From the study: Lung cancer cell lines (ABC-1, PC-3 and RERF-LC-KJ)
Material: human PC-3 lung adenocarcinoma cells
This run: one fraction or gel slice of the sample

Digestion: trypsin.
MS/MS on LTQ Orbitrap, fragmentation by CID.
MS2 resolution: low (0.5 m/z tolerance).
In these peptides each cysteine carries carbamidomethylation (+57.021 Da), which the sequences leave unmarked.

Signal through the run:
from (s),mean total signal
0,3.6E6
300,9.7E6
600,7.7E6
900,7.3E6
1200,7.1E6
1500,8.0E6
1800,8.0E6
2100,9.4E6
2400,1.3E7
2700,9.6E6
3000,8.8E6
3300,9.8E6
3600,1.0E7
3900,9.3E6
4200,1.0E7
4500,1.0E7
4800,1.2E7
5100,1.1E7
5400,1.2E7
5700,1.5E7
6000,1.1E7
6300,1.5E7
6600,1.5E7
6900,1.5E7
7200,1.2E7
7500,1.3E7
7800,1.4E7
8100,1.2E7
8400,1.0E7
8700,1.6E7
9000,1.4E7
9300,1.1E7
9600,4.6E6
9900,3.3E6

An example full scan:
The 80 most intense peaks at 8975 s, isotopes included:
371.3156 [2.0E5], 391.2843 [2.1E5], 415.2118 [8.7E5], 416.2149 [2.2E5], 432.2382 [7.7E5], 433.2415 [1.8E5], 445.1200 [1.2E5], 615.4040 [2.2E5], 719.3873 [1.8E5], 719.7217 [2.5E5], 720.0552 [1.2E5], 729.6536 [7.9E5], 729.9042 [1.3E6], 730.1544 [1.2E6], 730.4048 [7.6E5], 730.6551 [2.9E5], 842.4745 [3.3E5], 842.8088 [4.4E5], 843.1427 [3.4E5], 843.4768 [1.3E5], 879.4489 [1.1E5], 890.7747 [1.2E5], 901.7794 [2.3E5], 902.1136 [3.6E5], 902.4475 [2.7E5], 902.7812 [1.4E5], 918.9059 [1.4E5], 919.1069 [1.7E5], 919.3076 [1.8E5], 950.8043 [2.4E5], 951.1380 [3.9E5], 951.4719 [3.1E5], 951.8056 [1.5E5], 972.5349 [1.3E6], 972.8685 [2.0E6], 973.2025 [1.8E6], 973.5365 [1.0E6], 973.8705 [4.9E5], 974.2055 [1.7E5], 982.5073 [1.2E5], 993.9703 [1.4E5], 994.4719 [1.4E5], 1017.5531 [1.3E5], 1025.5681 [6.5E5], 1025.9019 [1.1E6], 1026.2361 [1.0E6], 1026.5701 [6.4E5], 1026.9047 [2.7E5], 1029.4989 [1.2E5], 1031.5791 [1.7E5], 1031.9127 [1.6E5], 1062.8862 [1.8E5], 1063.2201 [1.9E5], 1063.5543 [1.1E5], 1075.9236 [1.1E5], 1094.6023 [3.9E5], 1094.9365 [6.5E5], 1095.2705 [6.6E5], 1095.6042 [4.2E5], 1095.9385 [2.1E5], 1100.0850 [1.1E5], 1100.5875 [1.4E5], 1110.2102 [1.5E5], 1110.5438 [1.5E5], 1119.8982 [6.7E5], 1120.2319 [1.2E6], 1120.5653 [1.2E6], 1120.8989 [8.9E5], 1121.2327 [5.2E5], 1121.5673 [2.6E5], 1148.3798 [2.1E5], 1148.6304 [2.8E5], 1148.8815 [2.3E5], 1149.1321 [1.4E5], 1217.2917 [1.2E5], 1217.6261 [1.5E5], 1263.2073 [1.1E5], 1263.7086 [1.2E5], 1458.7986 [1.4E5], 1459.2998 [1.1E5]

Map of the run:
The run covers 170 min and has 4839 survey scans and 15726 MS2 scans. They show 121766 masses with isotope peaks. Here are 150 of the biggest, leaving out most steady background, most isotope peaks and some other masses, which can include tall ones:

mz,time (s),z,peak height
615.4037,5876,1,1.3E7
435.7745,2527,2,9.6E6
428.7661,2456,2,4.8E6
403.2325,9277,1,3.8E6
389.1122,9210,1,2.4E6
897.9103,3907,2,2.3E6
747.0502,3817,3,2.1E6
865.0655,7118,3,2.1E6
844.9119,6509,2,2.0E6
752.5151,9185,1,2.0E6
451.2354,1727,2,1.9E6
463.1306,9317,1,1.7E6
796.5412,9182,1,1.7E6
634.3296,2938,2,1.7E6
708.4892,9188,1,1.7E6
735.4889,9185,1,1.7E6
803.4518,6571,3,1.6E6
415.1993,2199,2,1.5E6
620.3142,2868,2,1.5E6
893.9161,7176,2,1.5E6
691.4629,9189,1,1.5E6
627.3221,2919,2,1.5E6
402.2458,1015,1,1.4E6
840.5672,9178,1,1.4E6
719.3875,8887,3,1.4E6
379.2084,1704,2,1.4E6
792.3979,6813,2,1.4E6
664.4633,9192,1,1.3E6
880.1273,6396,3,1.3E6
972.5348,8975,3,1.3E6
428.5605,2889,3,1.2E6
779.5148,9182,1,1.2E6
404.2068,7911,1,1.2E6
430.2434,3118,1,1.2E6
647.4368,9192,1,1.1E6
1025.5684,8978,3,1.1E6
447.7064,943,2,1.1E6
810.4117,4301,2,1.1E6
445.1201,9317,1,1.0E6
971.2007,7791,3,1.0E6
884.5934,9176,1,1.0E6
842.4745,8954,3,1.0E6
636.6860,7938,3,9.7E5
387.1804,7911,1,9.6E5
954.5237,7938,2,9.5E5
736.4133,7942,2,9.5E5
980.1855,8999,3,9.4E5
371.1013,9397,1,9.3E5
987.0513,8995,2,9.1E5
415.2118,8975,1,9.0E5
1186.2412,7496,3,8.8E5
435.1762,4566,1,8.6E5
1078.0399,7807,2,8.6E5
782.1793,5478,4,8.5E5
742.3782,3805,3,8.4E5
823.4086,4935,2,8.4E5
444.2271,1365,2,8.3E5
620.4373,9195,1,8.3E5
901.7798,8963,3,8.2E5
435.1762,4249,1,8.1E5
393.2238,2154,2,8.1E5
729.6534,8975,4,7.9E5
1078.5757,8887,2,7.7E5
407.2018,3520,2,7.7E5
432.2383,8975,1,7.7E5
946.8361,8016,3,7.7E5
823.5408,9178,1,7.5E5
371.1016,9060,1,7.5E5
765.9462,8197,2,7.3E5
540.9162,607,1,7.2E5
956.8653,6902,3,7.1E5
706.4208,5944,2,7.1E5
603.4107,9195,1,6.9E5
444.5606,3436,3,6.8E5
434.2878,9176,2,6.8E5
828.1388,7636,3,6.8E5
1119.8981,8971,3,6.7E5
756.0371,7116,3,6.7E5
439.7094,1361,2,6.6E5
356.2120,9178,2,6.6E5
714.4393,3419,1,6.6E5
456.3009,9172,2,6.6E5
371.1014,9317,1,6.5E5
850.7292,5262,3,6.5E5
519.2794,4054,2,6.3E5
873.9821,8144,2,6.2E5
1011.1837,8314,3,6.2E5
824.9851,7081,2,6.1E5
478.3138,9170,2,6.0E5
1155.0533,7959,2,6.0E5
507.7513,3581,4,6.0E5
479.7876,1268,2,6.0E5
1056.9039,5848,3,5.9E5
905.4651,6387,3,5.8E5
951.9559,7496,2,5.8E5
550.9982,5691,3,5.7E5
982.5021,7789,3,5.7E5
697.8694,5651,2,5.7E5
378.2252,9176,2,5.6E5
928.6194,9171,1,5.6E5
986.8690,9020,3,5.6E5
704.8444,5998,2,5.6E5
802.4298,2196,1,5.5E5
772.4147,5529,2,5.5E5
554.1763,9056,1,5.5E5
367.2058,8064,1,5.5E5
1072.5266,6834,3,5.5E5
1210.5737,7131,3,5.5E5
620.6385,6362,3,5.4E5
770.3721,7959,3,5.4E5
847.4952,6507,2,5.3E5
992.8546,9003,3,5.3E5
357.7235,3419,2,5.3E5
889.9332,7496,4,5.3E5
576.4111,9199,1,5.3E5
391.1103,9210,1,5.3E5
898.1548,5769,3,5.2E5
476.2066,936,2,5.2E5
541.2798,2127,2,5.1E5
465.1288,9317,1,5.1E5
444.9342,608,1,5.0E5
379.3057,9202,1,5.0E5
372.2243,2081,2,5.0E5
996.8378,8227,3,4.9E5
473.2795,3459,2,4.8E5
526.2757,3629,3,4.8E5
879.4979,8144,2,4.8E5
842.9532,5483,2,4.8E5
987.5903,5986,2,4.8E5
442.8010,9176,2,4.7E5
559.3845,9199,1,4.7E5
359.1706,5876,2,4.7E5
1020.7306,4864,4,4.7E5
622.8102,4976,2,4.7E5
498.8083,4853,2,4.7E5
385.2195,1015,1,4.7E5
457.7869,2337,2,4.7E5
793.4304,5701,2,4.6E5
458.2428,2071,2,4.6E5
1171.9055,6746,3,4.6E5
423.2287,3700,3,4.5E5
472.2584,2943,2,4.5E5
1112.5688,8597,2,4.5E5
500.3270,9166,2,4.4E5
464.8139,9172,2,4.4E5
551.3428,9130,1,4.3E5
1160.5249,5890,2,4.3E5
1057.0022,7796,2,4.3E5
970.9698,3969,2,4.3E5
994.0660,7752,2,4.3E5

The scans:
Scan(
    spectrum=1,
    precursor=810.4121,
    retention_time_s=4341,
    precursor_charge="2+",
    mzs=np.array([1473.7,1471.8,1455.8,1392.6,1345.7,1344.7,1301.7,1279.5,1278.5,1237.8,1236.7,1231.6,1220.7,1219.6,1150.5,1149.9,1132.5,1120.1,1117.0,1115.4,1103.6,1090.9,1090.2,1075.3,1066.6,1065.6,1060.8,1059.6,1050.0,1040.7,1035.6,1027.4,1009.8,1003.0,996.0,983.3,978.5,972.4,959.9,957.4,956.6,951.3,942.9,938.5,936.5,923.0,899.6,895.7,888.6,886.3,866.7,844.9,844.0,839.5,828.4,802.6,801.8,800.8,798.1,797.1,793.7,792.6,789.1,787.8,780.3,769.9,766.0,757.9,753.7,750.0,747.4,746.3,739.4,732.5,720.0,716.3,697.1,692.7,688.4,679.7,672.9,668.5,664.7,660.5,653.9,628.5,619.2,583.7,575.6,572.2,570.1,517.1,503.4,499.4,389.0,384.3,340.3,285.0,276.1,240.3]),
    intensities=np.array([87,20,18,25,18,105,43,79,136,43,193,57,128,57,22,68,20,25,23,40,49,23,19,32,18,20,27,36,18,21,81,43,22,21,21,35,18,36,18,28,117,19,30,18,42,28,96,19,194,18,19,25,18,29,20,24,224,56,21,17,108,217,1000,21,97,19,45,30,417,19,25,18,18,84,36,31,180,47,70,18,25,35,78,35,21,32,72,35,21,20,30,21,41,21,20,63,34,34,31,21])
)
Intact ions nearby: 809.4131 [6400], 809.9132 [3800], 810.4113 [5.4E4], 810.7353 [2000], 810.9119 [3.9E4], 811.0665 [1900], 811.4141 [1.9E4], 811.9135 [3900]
Peaks accounted for:
- y13++, 753.7
- parent-H2O++, 801.8
- y7, 888.6
- y10, 1236.7
- y12++, 697.1
- b9, 956.6
- b12, 1344.7
- b13, 1473.7
- b7, 732.5
- y8, 1035.6
- b4, 384.3
- y10-NH3, 1219.6
- b11, 1231.6
- b10, 1103.6
- y10 isotope, 1237.8
- y2, 276.1
- b9 isotope, 957.4
- y4-H2O, 499.4
- b12 isotope, 1345.7
Leading candidate: (carb)-ALGVSNFSHFQIEK
Probability: 0.90

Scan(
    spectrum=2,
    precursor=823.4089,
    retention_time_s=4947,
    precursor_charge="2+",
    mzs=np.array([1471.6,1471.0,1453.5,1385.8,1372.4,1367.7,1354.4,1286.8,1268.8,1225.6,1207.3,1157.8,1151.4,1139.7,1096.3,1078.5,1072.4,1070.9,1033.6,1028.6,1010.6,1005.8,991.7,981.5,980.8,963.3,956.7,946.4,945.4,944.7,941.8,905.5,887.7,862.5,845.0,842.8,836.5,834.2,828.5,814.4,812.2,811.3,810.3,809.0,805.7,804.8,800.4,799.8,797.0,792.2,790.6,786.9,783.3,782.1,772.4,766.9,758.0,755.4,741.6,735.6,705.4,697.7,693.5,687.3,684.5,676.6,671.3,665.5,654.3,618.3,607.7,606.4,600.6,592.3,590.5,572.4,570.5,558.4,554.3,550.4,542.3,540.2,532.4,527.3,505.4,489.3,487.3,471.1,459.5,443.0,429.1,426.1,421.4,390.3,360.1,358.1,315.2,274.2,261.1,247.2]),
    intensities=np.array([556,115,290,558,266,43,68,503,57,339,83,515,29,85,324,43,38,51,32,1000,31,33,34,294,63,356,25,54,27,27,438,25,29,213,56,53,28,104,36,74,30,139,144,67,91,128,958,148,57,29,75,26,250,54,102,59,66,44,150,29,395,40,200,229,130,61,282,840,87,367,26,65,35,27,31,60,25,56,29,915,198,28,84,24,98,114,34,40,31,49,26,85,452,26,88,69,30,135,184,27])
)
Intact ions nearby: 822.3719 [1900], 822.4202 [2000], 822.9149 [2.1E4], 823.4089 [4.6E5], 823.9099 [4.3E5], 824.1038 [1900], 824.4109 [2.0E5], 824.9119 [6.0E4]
Peaks accounted for:
- y8, 1028.6
- b7-H2O, 800.4
- y4, 550.4
- y5, 665.5
- y11, 1385.8
- b12, 1471.6
- y9, 1157.8
- y10, 1286.8
- y3, 421.4
- y7, 941.8
- b6, 705.4
- b5, 618.3
- b10, 1225.6
- b9, 1096.3
- b8, 981.5
- b6-H2O, 687.3
- y11++, 693.5
- b2, 261.1
- y6-H2O, 810.3
- y2, 274.2
- y11-H2O++, 684.5
- b4, 489.3
- b3, 360.1
- y9-H2O, 1139.7
- y4-H2O, 532.4
- y12++, 766.9
- y11-H2O, 1367.7
- b9-H2O, 1078.5
- y6, 828.5
- y8-H2O, 1010.6
- a5, 590.5
Leading candidate: IFVEESIYDEFVR
Probability: 0.99

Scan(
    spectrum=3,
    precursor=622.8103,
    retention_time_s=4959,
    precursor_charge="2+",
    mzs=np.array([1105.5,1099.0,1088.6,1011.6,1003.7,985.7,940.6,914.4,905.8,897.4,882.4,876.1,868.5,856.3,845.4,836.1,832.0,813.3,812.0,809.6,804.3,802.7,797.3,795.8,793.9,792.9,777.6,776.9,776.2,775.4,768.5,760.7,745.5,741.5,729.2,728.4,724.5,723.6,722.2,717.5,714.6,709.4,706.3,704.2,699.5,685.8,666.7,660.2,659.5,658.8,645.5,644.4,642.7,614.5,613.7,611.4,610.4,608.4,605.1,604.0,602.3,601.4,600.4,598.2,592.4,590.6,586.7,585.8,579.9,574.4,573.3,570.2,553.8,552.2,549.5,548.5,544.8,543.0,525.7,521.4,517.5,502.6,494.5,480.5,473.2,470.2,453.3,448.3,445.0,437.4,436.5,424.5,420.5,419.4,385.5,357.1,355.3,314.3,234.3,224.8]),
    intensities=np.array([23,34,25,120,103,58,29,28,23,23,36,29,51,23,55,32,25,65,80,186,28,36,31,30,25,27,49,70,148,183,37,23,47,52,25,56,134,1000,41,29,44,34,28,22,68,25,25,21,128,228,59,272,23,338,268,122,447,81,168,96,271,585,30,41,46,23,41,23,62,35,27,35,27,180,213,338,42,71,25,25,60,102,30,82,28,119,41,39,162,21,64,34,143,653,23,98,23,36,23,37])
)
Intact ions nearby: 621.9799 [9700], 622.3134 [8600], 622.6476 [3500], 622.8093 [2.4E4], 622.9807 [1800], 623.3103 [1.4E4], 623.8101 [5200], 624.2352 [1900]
Peaks accounted for:
- b5, 601.4
- y6, 644.4
- b5 isotope, 602.3
- parent-H2O++, 613.7
- b7, 809.6
- y7, 775.4
- y10++, 552.2
- y8++, 445.0
- b9, 1011.6
- y9, 1003.7
- y9++, 502.6
- y6 isotope, 645.5
- b8, 940.6
- y2, 234.3
Leading candidate: (carb)-VVDLMAHMASK
Probability: 0.90

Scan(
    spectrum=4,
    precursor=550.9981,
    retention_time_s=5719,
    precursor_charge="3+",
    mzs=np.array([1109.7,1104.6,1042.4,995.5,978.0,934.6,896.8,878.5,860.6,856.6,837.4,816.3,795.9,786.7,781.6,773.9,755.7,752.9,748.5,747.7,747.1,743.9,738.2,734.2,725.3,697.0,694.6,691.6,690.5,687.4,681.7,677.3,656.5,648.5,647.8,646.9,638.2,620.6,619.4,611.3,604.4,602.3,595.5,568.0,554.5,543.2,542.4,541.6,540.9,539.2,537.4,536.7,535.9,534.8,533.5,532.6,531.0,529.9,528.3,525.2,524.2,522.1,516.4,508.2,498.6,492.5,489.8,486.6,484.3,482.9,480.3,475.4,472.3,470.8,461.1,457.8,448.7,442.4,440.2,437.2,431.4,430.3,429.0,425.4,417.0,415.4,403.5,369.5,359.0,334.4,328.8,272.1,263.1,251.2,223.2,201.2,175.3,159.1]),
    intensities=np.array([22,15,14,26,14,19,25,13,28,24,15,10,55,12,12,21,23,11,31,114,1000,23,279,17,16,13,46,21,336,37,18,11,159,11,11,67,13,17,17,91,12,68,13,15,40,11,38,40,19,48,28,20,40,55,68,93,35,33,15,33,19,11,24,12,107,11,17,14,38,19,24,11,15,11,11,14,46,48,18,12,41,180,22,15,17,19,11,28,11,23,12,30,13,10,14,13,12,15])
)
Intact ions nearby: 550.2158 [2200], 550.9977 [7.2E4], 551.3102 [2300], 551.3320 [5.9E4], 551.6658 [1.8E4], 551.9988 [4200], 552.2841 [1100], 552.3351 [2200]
Peaks accounted for:
- y14++, 747.1
- y13++, 690.5
- y14-H2O++, 738.2
- y4, 430.3
- y6, 656.5
- b10++ or y14+++, 498.6
- b12++, 611.3
- y12++, 646.9
- b9++, 448.7
- y4 isotope, 431.4
- b10, 995.5
- y8, 856.6
- y7, 755.7
- y8++, 429.0
Leading candidate: SALSGHLETVILGLLK
Probability: 0.99

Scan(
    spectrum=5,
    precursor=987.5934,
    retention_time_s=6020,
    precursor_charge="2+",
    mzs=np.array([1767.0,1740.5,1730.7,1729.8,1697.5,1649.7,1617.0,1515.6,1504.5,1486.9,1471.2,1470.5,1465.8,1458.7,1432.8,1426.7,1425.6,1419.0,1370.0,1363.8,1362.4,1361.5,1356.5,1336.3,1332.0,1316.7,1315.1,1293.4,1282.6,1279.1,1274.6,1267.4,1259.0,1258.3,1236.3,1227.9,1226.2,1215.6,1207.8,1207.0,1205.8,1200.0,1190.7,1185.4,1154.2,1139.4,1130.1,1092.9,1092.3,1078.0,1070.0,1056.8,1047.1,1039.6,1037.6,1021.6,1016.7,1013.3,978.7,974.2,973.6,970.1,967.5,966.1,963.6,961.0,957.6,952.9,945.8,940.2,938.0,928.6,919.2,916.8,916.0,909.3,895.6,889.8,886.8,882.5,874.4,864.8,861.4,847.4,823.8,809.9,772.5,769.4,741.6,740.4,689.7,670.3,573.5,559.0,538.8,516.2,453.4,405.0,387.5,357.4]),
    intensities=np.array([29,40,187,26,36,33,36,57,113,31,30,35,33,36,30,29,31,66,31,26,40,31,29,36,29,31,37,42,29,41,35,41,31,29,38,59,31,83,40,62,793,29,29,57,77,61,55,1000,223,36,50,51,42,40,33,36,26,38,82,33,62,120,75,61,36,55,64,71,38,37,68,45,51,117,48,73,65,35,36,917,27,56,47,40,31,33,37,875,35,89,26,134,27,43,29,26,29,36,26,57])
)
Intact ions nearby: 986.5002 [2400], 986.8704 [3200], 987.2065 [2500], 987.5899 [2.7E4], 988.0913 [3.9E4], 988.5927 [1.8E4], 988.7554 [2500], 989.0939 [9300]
Peaks accounted for:
- y10, 1092.9
- b9, 882.5
- b8, 769.4
- y11, 1205.8
- y17 or b17, 1730.7
- b7, 670.3
- y18++, 916.8
- b15, 1504.5
- parent-H2O++, 978.7
- y14, 1419.0
- y11 isotope, 1207.0
- b13-H2O, 1316.7
- b15-H2O, 1486.9
Leading candidate: (carb)-VTIAQGGVLPNIQAVLLPK
Probability: 0.90

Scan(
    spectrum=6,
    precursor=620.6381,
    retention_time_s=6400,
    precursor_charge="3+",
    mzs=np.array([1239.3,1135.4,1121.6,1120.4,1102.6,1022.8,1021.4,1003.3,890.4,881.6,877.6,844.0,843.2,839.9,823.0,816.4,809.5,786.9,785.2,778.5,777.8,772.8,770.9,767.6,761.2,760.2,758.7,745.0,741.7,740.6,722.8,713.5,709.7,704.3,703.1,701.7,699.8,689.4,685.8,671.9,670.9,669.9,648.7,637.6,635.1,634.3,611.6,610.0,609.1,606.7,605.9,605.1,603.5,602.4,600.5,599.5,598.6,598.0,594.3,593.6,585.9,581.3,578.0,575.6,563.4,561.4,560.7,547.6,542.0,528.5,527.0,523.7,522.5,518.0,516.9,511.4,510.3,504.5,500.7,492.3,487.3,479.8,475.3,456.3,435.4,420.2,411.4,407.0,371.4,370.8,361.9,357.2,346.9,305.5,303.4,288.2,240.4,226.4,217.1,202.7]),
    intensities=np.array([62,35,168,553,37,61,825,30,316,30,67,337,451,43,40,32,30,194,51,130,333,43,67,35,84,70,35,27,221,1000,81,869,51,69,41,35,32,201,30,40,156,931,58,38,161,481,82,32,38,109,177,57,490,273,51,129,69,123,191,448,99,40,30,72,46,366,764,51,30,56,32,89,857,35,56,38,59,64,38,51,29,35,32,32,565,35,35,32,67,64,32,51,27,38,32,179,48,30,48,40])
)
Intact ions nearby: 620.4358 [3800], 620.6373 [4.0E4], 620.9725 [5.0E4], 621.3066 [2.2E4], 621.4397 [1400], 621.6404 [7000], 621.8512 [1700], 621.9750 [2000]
Peaks accounted for:
- y6, 740.6
- b12++, 669.9
- b13++, 713.5
- y4, 522.5
- b9, 1021.4
- b10++, 560.7
- y3, 435.4
- b10, 1120.4
- b11++, 634.3
- b15++, 843.2
- y5, 593.6
- b5, 561.4
- b8, 890.4
- y6 isotope, 741.7
- b14++, 786.9
- y2, 288.2
- b10 isotope, 1121.6
Leading candidate: FGVEQDVDMVFASFIR
Probability: 0.99

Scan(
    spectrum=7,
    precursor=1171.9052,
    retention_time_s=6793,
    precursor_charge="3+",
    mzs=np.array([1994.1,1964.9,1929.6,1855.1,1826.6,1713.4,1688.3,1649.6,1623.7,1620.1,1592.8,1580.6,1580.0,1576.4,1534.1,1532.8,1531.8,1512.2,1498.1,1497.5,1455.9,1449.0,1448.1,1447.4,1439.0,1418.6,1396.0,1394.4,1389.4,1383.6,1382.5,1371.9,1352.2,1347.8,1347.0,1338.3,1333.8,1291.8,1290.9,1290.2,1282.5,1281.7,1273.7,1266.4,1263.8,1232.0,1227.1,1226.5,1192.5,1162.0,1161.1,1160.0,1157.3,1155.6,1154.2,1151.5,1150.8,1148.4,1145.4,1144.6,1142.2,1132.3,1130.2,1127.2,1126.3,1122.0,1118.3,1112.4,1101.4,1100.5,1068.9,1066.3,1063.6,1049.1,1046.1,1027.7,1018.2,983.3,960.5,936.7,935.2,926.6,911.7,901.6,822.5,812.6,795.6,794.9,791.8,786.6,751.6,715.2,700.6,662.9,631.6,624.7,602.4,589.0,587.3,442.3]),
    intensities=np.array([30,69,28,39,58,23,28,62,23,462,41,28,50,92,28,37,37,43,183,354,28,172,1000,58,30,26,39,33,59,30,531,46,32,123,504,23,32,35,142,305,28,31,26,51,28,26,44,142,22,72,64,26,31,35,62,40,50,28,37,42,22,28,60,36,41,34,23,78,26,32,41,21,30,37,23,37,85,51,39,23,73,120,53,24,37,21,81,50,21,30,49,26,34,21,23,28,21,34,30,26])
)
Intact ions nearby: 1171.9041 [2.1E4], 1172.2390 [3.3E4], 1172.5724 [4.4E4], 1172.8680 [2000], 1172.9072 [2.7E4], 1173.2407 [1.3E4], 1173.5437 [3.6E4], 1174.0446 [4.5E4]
Peaks accounted for:
- y26++, 1448.1
- y25++, 1382.5
- y24++, 1347.0
- y30++, 1620.1
- y27++, 1497.5
- y23++, 1290.2
- y22++, 1226.5
- y8, 926.6
- y29++, 1576.4
- y18++, 1018.2
- b9, 935.2
- b17, 1826.6
- b16, 1713.4
- y10, 1142.2
- b11, 1192.5
Leading candidate: FQSSAVMALQEASEAYLVGLFEDTNLCAIHAK
Probability: 0.99

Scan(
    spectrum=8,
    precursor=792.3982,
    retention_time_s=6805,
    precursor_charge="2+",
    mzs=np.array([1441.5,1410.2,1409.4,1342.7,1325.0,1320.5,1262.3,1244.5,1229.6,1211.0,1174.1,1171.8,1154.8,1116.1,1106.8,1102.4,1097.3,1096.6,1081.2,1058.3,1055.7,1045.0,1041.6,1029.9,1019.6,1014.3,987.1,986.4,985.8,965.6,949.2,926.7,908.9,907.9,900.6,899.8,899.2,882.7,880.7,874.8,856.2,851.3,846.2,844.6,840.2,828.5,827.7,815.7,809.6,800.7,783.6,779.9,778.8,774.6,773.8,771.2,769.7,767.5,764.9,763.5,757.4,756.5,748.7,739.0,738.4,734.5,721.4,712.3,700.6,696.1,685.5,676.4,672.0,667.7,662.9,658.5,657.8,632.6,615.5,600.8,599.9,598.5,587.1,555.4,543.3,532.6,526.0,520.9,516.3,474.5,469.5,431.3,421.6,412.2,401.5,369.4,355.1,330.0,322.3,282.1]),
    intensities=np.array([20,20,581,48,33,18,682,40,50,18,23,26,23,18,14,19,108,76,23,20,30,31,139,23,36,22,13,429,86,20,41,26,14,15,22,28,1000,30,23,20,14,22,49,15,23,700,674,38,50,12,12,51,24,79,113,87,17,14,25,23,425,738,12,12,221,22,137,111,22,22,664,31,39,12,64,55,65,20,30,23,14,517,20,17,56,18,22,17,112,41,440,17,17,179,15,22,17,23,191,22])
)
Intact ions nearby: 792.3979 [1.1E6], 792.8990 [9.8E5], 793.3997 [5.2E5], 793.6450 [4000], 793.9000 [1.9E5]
Peaks accounted for:
- b9, 899.2
- y6, 756.5
- b8, 828.5
- b12, 1262.3
- y7, 827.7
- y5, 685.5
- y4, 598.5
- y3, 469.5
- b10, 986.4
- y6-H2O, 738.4
- y2, 322.3
- b4, 412.2
- y9, 1041.6
- y13++, 721.4
- y13-H2O++, 712.3
- b11-H2O, 1097.3
- b5, 543.3
- b6, 658.5
- y11, 1229.6
- y12, 1342.7
- b12-H2O, 1244.5
- y12++, 672.0
- y11++, 615.5
Leading candidate: (carb)-VVIGMDVAASEFFR
Probability: 0.90

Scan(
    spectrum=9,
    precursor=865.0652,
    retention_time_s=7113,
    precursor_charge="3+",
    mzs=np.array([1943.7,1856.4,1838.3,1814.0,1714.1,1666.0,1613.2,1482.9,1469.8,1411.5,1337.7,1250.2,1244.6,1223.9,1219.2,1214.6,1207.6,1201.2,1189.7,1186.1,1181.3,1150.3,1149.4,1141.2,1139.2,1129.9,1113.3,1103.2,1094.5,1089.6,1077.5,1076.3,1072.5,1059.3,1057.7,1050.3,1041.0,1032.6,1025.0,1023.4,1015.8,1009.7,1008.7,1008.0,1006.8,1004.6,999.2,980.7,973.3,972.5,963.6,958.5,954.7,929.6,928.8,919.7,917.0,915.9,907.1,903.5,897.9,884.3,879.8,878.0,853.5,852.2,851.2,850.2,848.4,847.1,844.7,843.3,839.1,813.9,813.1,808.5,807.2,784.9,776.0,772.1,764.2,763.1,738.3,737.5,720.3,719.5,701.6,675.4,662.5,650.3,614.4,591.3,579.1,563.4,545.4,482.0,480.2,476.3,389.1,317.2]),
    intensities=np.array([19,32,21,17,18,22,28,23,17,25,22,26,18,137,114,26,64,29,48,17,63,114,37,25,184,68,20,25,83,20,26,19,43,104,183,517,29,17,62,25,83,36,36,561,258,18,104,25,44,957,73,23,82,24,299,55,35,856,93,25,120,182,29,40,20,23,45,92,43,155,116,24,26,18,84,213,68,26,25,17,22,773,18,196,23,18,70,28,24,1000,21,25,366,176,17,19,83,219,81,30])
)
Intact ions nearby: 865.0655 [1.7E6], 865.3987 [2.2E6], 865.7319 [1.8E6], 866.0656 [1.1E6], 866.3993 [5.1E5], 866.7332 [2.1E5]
Peaks accounted for:
- y6 or b5, 650.3
- y18++ or b17++, 972.5
- y17++, 915.9
- b12-H2O++, 763.1
- y19++, 1008.0
- b19-H2O++, 1050.3
- b4, 579.1
- b16++, 928.8
- y4, 476.3
- y8, 808.5
- y7, 737.5
- y21++, 1139.2
- y20++, 1057.7
- b15-H2O++, 884.3
- y5, 563.4
- b22++, 1223.9
- y22++, 1219.2
- y19-H2O++, 999.2
- b19++, 1059.3
- y17-H2O++, 907.1
- b3, 480.2
- b18++, 1015.8
- y3, 389.1
- b2, 317.2
- y15++, 784.9
- y15-H2O++, 776.0
- b11, 1411.5
- b20++, 1103.2
- y10, 980.7
- y7 isotope, 738.3
Leading candidate: (carb)-LCYVALDFEQEMATAASSSSLEK
Probability: 0.90

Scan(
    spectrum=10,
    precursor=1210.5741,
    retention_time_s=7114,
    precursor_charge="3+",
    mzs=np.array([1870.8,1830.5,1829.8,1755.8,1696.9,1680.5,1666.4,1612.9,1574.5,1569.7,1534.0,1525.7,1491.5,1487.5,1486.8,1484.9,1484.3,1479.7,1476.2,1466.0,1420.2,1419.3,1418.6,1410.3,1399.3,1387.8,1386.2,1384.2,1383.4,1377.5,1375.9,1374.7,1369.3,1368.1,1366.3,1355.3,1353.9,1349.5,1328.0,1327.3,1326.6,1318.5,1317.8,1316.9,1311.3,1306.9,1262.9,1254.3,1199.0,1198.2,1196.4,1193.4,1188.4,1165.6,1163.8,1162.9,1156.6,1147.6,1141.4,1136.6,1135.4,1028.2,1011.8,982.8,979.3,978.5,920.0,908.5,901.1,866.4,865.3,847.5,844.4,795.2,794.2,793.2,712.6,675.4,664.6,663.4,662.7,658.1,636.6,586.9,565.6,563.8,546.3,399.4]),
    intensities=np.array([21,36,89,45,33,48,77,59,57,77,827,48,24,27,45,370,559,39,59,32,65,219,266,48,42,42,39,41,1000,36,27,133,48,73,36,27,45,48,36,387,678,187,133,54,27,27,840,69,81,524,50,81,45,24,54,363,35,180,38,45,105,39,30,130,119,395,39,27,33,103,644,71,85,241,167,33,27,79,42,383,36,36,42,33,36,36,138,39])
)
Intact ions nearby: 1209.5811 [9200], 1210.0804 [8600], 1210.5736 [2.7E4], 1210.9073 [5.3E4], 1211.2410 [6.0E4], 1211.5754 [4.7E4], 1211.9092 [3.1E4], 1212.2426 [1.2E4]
Peaks accounted for:
- y24++, 1383.4
- y22++, 1262.9
- y27++, 1534.0
- y23++, 1326.6
- b8, 865.3
- y26++, 1484.3
- y21++, 1198.2
- b9, 978.5
- b6, 663.4
- y20++, 1162.9
- y12, 1418.6
- y14++ or y7-NH3, 795.2
- y31+++, 1147.6
- b7, 794.2
- b5-H2O, 546.3
- y23-H2O++, 1317.8
- y17++, 982.8
- b9 isotope, 979.3
- b8 isotope, 866.4
- b16, 1829.8
- y15++, 844.4
- y29++, 1612.9
- y16++, 901.1
Leading candidate: (carb)-FQSSAVMALQEACEAYLVGLFEDTNLCAIHAK
Probability: 0.90

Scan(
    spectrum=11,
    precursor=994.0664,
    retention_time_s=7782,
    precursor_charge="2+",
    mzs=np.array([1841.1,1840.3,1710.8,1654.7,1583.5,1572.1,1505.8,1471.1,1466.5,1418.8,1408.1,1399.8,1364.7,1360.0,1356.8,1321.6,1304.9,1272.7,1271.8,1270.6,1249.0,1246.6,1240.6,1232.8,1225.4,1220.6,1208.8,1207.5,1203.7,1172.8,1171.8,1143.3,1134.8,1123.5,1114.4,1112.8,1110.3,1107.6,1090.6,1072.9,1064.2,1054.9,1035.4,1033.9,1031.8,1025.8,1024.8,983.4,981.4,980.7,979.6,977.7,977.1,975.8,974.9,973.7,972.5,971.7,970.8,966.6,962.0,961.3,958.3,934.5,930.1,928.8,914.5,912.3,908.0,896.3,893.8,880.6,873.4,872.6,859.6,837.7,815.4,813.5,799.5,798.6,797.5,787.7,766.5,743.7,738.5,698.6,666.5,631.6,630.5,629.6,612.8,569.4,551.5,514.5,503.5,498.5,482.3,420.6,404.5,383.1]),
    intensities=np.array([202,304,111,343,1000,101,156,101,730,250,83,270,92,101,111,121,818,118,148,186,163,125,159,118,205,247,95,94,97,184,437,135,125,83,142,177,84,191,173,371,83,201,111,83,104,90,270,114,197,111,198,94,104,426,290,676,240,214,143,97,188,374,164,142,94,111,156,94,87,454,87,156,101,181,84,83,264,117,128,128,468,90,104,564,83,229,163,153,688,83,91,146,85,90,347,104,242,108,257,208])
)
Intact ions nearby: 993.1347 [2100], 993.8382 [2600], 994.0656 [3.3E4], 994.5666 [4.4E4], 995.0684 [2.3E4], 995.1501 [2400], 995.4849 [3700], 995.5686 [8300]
Peaks accounted for:
- y11, 1304.9
- y4, 503.5
- y3, 404.5
- y12, 1418.8
- b11, 1220.6
- b4, 482.3
- b3, 383.1
- b10, 1107.6
- b10-NH3 or y9-H2O, 1090.6
- y5 or b6-NH3, 666.5
- y13, 1505.8
- y7, 880.6
- b5, 569.4
- b11-NH3, 1203.7
- y10, 1207.5
- y15++, 859.6
Leading candidate: (carb)-LLIVSNPVDILTYVAWK
Probability: 0.75
Runners-up: (carb)-LIIVSNPVDILTYVAWK (0.10)
Mass alone cannot separate the I and L versions.

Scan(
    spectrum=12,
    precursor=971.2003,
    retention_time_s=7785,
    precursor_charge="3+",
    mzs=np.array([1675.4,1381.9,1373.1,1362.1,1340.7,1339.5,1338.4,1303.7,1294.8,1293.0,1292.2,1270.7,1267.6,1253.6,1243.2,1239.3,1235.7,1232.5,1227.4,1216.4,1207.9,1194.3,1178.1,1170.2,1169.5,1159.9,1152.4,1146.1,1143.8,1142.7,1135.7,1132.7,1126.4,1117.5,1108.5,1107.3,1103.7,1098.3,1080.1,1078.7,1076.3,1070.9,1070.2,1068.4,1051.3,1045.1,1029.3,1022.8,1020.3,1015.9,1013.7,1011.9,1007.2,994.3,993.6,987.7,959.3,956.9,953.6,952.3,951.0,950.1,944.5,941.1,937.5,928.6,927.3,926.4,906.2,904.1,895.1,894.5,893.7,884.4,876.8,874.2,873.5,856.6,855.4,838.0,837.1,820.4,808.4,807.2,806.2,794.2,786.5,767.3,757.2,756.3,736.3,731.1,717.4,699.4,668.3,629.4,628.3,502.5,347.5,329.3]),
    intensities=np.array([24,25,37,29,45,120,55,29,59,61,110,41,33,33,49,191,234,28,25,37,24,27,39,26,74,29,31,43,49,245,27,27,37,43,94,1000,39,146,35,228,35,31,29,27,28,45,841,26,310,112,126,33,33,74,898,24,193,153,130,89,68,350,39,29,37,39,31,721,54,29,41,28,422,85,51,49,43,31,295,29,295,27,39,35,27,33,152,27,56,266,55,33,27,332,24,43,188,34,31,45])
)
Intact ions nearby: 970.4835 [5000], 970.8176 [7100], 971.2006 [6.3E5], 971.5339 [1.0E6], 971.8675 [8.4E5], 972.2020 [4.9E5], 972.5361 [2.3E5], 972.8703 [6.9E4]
Peaks accounted for:
- y21++, 1107.3
- y18++, 993.6
- y19++, 1029.3
- b10, 926.4
- y16++, 893.7
- y17++, 950.1
- b7, 699.4
- b21++ or y19-H2O++, 1020.3
- y15++, 837.1
- b9, 855.4
- b8, 756.3
- y22++, 1142.7
- y24++, 1235.7
- y20++, 1078.7
- b6, 628.3
- y14++, 786.5
- y21-H2O++, 1098.3
- b11, 1013.7
- y25++, 1292.2
- b12-H2O, 1108.5
- y16-H2O++, 884.4
- b8 isotope, 757.2
- b3, 329.3
- b6 isotope, 629.4
- y11, 1270.7
- y23++, 1178.1
- b10 isotope, 927.3
Leading candidate: (carb)-TALLDAAGVASLLTTAEVVVTEIPKEEK
Probability: 0.90

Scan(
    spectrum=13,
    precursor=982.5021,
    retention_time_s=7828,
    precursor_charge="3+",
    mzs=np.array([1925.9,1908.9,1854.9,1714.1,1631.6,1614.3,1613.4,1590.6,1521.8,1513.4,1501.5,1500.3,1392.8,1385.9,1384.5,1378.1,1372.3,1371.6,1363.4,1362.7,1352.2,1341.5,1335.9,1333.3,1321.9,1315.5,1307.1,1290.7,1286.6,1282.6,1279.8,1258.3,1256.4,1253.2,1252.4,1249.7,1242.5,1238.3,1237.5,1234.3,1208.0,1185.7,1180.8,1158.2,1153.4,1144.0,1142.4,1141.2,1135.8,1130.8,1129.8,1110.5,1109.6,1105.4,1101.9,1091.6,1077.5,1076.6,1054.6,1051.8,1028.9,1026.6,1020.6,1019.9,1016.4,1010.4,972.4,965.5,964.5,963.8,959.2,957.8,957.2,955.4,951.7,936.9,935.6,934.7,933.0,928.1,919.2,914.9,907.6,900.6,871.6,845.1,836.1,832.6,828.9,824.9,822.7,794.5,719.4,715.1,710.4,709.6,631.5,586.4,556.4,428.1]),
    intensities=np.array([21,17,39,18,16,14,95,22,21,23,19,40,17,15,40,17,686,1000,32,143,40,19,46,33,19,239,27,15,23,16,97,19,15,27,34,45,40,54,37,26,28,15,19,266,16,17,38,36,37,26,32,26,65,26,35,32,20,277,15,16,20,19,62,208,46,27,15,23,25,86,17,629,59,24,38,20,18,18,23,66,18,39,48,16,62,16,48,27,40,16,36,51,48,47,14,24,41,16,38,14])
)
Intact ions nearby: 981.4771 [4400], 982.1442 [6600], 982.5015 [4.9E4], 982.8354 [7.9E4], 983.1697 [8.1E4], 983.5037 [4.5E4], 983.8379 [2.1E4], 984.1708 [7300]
Peaks accounted for:
- b24++, 1371.6
- b25+++, 957.8
- b19++, 1076.6
- b20++, 1158.2
- b23++, 1315.5
- b18++, 1019.9
- b24-H2O++, 1362.7
- b22++, 1279.8
- b17++, 963.8
- b16++, 928.1
- y9, 1020.6
- b15++, 871.6
- y7, 794.5
- b14++, 836.1
- y8, 907.6
- y6, 631.5
- b16, 1854.9
- b10, 1252.4
- y10, 1091.6
- b10 isotope, 1253.2
- b17, 1925.9
Leading candidate: DQEVNFQEYVTFLGALALIYNEALKG
Probability: 0.90

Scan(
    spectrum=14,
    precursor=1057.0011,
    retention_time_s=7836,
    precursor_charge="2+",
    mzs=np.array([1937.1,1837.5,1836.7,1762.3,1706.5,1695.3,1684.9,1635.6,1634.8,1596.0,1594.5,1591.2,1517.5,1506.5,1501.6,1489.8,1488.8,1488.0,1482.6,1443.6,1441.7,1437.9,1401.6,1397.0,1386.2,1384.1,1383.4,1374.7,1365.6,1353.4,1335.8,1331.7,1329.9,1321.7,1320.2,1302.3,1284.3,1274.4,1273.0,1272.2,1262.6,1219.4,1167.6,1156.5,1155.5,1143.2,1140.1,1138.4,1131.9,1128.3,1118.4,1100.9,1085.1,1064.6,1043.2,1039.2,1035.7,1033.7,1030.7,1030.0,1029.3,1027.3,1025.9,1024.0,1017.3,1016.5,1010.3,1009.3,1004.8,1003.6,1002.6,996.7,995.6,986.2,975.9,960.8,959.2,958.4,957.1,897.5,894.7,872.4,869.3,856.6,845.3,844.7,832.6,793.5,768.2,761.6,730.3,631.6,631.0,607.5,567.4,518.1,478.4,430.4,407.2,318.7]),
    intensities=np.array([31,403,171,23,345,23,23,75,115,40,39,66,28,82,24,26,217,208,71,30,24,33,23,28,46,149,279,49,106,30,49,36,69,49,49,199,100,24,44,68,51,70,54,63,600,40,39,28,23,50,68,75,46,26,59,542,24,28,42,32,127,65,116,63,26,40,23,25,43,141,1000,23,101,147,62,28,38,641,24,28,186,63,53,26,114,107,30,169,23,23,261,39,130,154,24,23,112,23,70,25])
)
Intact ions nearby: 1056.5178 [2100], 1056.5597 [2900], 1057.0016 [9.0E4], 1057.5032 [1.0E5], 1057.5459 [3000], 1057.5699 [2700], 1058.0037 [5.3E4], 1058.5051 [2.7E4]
Peaks accounted for:
- b8, 958.4
- y9, 1155.5
- b15, 1837.5
- b14, 1706.5
- y11, 1383.4
- b6, 730.3
- b12-H2O, 1488.8
- y6, 793.5
- y5, 607.5
- y16++, 986.2
- b5, 631.0
- b7, 845.3
- y4, 478.4
- y11-H2O, 1365.6
- y8, 995.6
- b12, 1506.5
- y12, 1482.6
- b10, 1219.4
- y3, 407.2
- b9, 1118.4
- y9 isotope, 1156.5
- b8 isotope, 959.2
- y9-NH3, 1138.4
- b12-H2O isotope, 1489.8
- y8 isotope, 996.7
- b4, 518.1
Leading candidate: (carb)-VIFDIVDLCTTWEAMEK
Probability: 0.90

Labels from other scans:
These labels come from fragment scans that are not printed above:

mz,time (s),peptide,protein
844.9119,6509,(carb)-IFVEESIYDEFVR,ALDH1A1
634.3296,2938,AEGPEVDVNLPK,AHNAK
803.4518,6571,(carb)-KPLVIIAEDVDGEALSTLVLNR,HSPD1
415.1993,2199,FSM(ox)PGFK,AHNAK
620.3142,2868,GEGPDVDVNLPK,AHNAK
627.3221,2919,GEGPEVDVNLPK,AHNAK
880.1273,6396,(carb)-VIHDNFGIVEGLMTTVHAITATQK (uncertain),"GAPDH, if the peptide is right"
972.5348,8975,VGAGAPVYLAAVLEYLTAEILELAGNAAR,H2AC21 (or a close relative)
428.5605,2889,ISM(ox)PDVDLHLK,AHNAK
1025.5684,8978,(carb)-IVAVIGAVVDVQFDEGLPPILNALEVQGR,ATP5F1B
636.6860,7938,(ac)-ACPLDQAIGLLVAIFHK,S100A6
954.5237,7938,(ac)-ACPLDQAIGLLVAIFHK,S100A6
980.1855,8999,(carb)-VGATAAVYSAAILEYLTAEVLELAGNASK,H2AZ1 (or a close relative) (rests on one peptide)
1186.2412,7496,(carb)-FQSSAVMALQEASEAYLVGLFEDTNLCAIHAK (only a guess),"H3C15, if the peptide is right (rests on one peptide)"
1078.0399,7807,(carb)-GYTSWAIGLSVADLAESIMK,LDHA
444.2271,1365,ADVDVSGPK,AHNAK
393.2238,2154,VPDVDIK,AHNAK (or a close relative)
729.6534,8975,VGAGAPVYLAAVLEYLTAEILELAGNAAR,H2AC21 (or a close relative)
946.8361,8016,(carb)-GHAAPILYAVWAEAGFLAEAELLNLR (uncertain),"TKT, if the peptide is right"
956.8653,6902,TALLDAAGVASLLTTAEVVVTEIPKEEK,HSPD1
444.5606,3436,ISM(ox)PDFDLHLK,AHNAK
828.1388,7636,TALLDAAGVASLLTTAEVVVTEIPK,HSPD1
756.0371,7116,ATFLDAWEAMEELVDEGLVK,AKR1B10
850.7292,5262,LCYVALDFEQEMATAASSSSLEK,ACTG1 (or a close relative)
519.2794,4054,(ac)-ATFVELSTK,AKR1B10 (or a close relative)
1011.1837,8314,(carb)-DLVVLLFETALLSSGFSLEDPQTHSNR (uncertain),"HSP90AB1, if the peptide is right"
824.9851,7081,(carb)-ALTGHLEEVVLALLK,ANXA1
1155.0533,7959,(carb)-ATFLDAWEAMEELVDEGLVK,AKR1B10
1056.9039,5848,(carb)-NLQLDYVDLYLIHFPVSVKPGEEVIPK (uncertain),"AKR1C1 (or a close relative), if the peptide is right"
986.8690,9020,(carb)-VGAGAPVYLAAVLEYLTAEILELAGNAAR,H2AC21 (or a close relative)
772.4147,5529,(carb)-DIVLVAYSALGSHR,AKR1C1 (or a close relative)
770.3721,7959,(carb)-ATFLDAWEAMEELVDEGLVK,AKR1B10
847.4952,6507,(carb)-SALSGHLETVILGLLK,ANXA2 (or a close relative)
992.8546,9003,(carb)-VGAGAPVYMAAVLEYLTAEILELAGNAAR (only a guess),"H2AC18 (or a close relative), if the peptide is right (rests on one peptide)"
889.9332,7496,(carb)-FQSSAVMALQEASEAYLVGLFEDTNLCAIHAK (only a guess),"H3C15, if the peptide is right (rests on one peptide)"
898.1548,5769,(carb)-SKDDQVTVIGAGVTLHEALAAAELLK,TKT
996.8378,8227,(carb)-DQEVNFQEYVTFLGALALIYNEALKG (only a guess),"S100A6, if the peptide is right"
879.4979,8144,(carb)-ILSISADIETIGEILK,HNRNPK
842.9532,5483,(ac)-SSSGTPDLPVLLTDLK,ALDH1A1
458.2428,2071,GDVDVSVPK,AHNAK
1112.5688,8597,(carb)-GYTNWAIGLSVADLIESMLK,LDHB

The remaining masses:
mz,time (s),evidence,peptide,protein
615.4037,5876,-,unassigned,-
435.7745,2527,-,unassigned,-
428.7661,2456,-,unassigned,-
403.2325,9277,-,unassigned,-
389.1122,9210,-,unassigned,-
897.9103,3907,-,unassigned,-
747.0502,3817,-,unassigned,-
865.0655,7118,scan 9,(carb)-LCYVALDFEQEMATAASSSSLEK,ACTG1 (or a close relative)
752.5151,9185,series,"likely a PEG-type polymer or detergent, one of a series 44.026 Da apart in neutral mass",-
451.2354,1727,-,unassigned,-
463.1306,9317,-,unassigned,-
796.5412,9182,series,"likely a PEG-type polymer or detergent, one of a series 44.026 Da apart in neutral mass",-
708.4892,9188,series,"likely a PEG-type polymer or detergent, one of a series 44.026 Da apart in neutral mass",-
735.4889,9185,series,"likely a PEG-type polymer or detergent, one of a series 44.026 Da apart in neutral mass",-
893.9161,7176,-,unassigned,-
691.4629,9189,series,"likely a PEG-type polymer or detergent, one of a series 44.026 Da apart in neutral mass",-
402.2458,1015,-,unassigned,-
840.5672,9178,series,"likely a PEG-type polymer or detergent, one of a series 44.026 Da apart in neutral mass",-
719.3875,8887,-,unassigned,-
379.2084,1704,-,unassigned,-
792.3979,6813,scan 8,(carb)-VVIGMDVAASEFFR,ENO1
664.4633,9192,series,"likely a PEG-type polymer or detergent, one of a series 44.026 Da apart in neutral mass",-
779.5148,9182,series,"likely a PEG-type polymer or detergent, one of a series 44.026 Da apart in neutral mass",-
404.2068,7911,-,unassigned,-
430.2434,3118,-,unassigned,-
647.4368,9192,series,"likely a PEG-type polymer or detergent, one of a series 44.026 Da apart in neutral mass",-
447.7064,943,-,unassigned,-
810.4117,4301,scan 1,(carb)-ALGVSNFSHFQIEK,AKR1B10
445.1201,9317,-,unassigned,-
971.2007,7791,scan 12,(carb)-TALLDAAGVASLLTTAEVVVTEIPKEEK,HSPD1
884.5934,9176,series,"likely a PEG-type polymer or detergent, one of a series 44.026 Da apart in neutral mass",-
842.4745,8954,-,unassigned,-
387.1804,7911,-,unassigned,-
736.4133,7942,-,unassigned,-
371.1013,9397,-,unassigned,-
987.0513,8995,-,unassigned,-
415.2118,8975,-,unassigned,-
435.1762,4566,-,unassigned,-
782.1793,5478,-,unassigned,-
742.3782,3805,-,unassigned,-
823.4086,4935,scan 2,IFVEESIYDEFVR,ALDH1A1
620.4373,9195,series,"likely a PEG-type polymer or detergent, one of a series 44.026 Da apart in neutral mass",-
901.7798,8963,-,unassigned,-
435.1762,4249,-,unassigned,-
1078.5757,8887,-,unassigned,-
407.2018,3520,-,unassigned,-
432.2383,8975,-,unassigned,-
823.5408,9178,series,"likely a PEG-type polymer or detergent, one of a series 44.026 Da apart in neutral mass",-
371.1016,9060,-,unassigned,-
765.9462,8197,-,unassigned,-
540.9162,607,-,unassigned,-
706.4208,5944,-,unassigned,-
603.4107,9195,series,"likely a PEG-type polymer or detergent, one of a series 44.026 Da apart in neutral mass",-
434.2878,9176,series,"likely a PEG-type polymer or detergent, one of a series 44.026 Da apart in neutral mass",-
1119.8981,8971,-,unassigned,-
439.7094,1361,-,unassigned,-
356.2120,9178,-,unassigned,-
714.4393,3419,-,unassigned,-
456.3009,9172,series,"likely a PEG-type polymer or detergent, one of a series 44.026 Da apart in neutral mass",-
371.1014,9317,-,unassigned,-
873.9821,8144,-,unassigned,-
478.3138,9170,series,"likely a PEG-type polymer or detergent, one of a series 44.026 Da apart in neutral mass",-
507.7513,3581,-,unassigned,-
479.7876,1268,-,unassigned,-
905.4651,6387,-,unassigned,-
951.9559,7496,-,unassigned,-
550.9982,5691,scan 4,SALSGHLETVILGLLK,ANXA2 (or a close relative)
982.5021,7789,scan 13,DQEVNFQEYVTFLGALALIYNEALKG,S100A6
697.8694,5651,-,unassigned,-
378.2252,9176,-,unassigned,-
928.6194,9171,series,"likely a PEG-type polymer or detergent, one of a series 44.026 Da apart in neutral mass",-
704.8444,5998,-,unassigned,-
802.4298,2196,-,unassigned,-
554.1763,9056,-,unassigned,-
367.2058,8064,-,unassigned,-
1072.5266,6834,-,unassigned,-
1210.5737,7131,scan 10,(carb)-FQSSAVMALQEACEAYLVGLFEDTNLCAIHAK,H3C1
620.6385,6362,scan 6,FGVEQDVDMVFASFIR,PKM
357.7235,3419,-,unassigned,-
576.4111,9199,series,"likely a PEG-type polymer or detergent, one of a series 44.026 Da apart in neutral mass",-
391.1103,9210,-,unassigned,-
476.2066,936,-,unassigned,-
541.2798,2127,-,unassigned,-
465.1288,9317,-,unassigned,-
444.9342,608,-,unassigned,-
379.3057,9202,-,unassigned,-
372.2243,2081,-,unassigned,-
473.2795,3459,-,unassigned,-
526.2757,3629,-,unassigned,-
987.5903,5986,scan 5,(carb)-VTIAQGGVLPNIQAVLLPK,H2AC21 (or a close relative)
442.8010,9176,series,"likely a PEG-type polymer or detergent, one of a series 44.026 Da apart in neutral mass",-
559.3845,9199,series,"likely a PEG-type polymer or detergent, one of a series 44.026 Da apart in neutral mass",-
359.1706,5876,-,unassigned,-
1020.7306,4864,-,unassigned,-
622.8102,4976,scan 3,(carb)-VVDLMAHMASK,GAPDH
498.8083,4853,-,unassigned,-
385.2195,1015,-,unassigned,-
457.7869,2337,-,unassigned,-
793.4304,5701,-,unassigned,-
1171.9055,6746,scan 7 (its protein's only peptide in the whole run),FQSSAVMALQEASEAYLVGLFEDTNLCAIHAK,H3C15 (rests on one peptide)
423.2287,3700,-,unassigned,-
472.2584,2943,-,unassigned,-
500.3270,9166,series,"likely a PEG-type polymer or detergent, one of a series 44.026 Da apart in neutral mass",-
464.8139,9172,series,"likely a PEG-type polymer or detergent, one of a series 44.026 Da apart in neutral mass",-
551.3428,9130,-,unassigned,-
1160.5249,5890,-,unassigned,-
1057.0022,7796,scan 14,(carb)-VIFDIVDLCTTWEAMEK,AKR1C3
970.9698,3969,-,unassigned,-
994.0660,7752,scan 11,(carb)-LLIVSNPVDILTYVAWK (I or L uncertain),LDHA (or a close relative)

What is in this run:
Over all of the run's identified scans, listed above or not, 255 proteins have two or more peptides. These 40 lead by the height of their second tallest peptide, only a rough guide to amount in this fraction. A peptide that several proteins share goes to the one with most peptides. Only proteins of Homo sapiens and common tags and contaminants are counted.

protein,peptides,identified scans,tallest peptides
"Neuroblast differentiation-associated protein AHNAK (AHNAK, Q09666)",146,181,1.7E6 1.6E6 1.5E6
"Trypsin (P00761, Sus scrofa), a common contaminant",4,11,6.1E6 1.3E6 9.5E5
"60 kDa heat shock protein, mitochondrial (HSPD1, P10809)",13,37,1.6E6 1.0E6 7.0E5
"Elongation factor 1-alpha 1 (EEF1A1, P68104) (or a close relative)",14,34,8.3E5 8.1E5 7.9E5
"Actin, cytoplasmic 2 (ACTG1, P63261)",17,37,2.1E6 7.9E5 4.2E5
"Aldo-keto reductase family 1 member B10 (AKR1B10, O60218)",10,21,1.1E6 6.7E5 6.3E5
"Protein S100-A6 (S100A6, P06703)",7,23,9.7E5 5.7E5 3.6E5
"Aldo-keto reductase family 1 member C1 (AKR1C1, Q04828)",17,34,5.9E5 5.5E5 3.0E5
"Transketolase (TKT, P29401)",16,30,7.7E5 5.2E5 1.6E5
"Glyceraldehyde-3-phosphate dehydrogenase (GAPDH, P04406)",12,22,1.3E6 5.1E5 4.7E5
"Aldehyde dehydrogenase 1A1 (ALDH1A1, P00352)",19,37,2.0E6 4.8E5 3.8E5
"Histone H2A type 2-B (H2AC21, Q8IUE6) (or a close relative)",5,16,1.3E6 4.8E5 3.1E5
"Annexin A2 (ANXA2, P07355)",16,29,5.7E5 4.6E5 1.7E5
"L-lactate dehydrogenase A chain (LDHA, P00338)",8,50,8.6E5 4.3E5 2.3E5
"Histone H3.1 (H3C1, P68431)",3,7,5.5E5 3.6E5 1.7E5
"Ubiquitin-ribosomal protein eL40 fusion protein (UBA52, P62987) (or a close relative)",2,3,3.9E5 3.3E5
"Glucose-6-phosphate 1-dehydrogenase (G6PD, P11413)",14,20,3.4E5 3.2E5 8.3E4
"Aldo-keto reductase family 1 member C3 (AKR1C3, P42330)",7,19,4.3E5 3.0E5 1.2E5
"Heat shock protein HSP 90-beta (HSP90AB1, P08238)",17,41,6.2E5 2.8E5 2.7E5
"Alpha-enolase (ENO1, P06733)",15,40,1.4E6 2.6E5 1.4E5
"Histone H4 (H4C1, P62805)",3,9,4.2E5 2.6E5 2.6E5
"Pyruvate kinase PKM (PKM, P14618)",19,45,5.8E5 2.3E5 2.2E5
"L-lactate dehydrogenase B chain (LDHB, P07195)",11,38,4.5E5 2.1E5 1.3E5
"Keratin, type II cytoskeletal 8 (KRT8, P05787)",14,25,3.4E5 2.1E5 1.9E5
"Keratin, type I cytoskeletal 18 (KRT18, P05783)",12,17,3.6E5 1.8E5 1.8E5
"Stearoyl-CoA desaturase (SCD, O00767)",2,2,2.2E5 1.8E5
"Heat shock cognate 71 kDa protein (HSPA8, P11142)",16,29,3.9E5 1.7E5 1.3E5
"ATP synthase F(1) complex subunit beta, mitochondrial (ATP5F1B, P06576)",10,21,1.1E6 1.7E5 1.6E5
"Prohibitin 1 (PHB1, P35232)",4,11,2.8E5 1.7E5 3.6E4
"Fatty acid synthase (FASN, P49327)",40,44,1.6E5 1.6E5 1.3E5
"Solute carrier family 2, facilitated glucose transporter member 3 (SLC2A3, P11169)",4,6,2.1E5 1.6E5 7.4E4
"NAD(P)H dehydrogenase [quinone] 1 (NQO1, P15559)",10,24,3.2E5 1.5E5 9.3E4
"Neutral amino acid transporter B(0) (SLC1A5, Q15758)",4,4,1.8E5 1.5E5 5.0E4
"Protein S100-P (S100P, P25815)",2,4,1.9E5 1.5E5
"Tubulin beta chain (TUBB, P07437)",11,16,1.4E5 1.4E5 7.7E4
"Peptidyl-prolyl cis-trans isomerase A (PPIA, P62937)",6,11,2.3E5 1.4E5 9.3E4
"Profilin-1 (PFN1, P07737)",3,5,1.4E5 1.4E5 1.4E5
"Annexin A4 (ANXA4, P09525)",7,11,1.9E5 1.3E5 9.3E4
"Endoplasmic reticulum chaperone BiP (HSPA5, P11021)",12,16,1.7E5 1.2E5 4.2E4
"Eukaryotic translation initiation factor 5A-1 (EIF5A, P63241)",4,9,6.4E5 1.2E5 7.2E4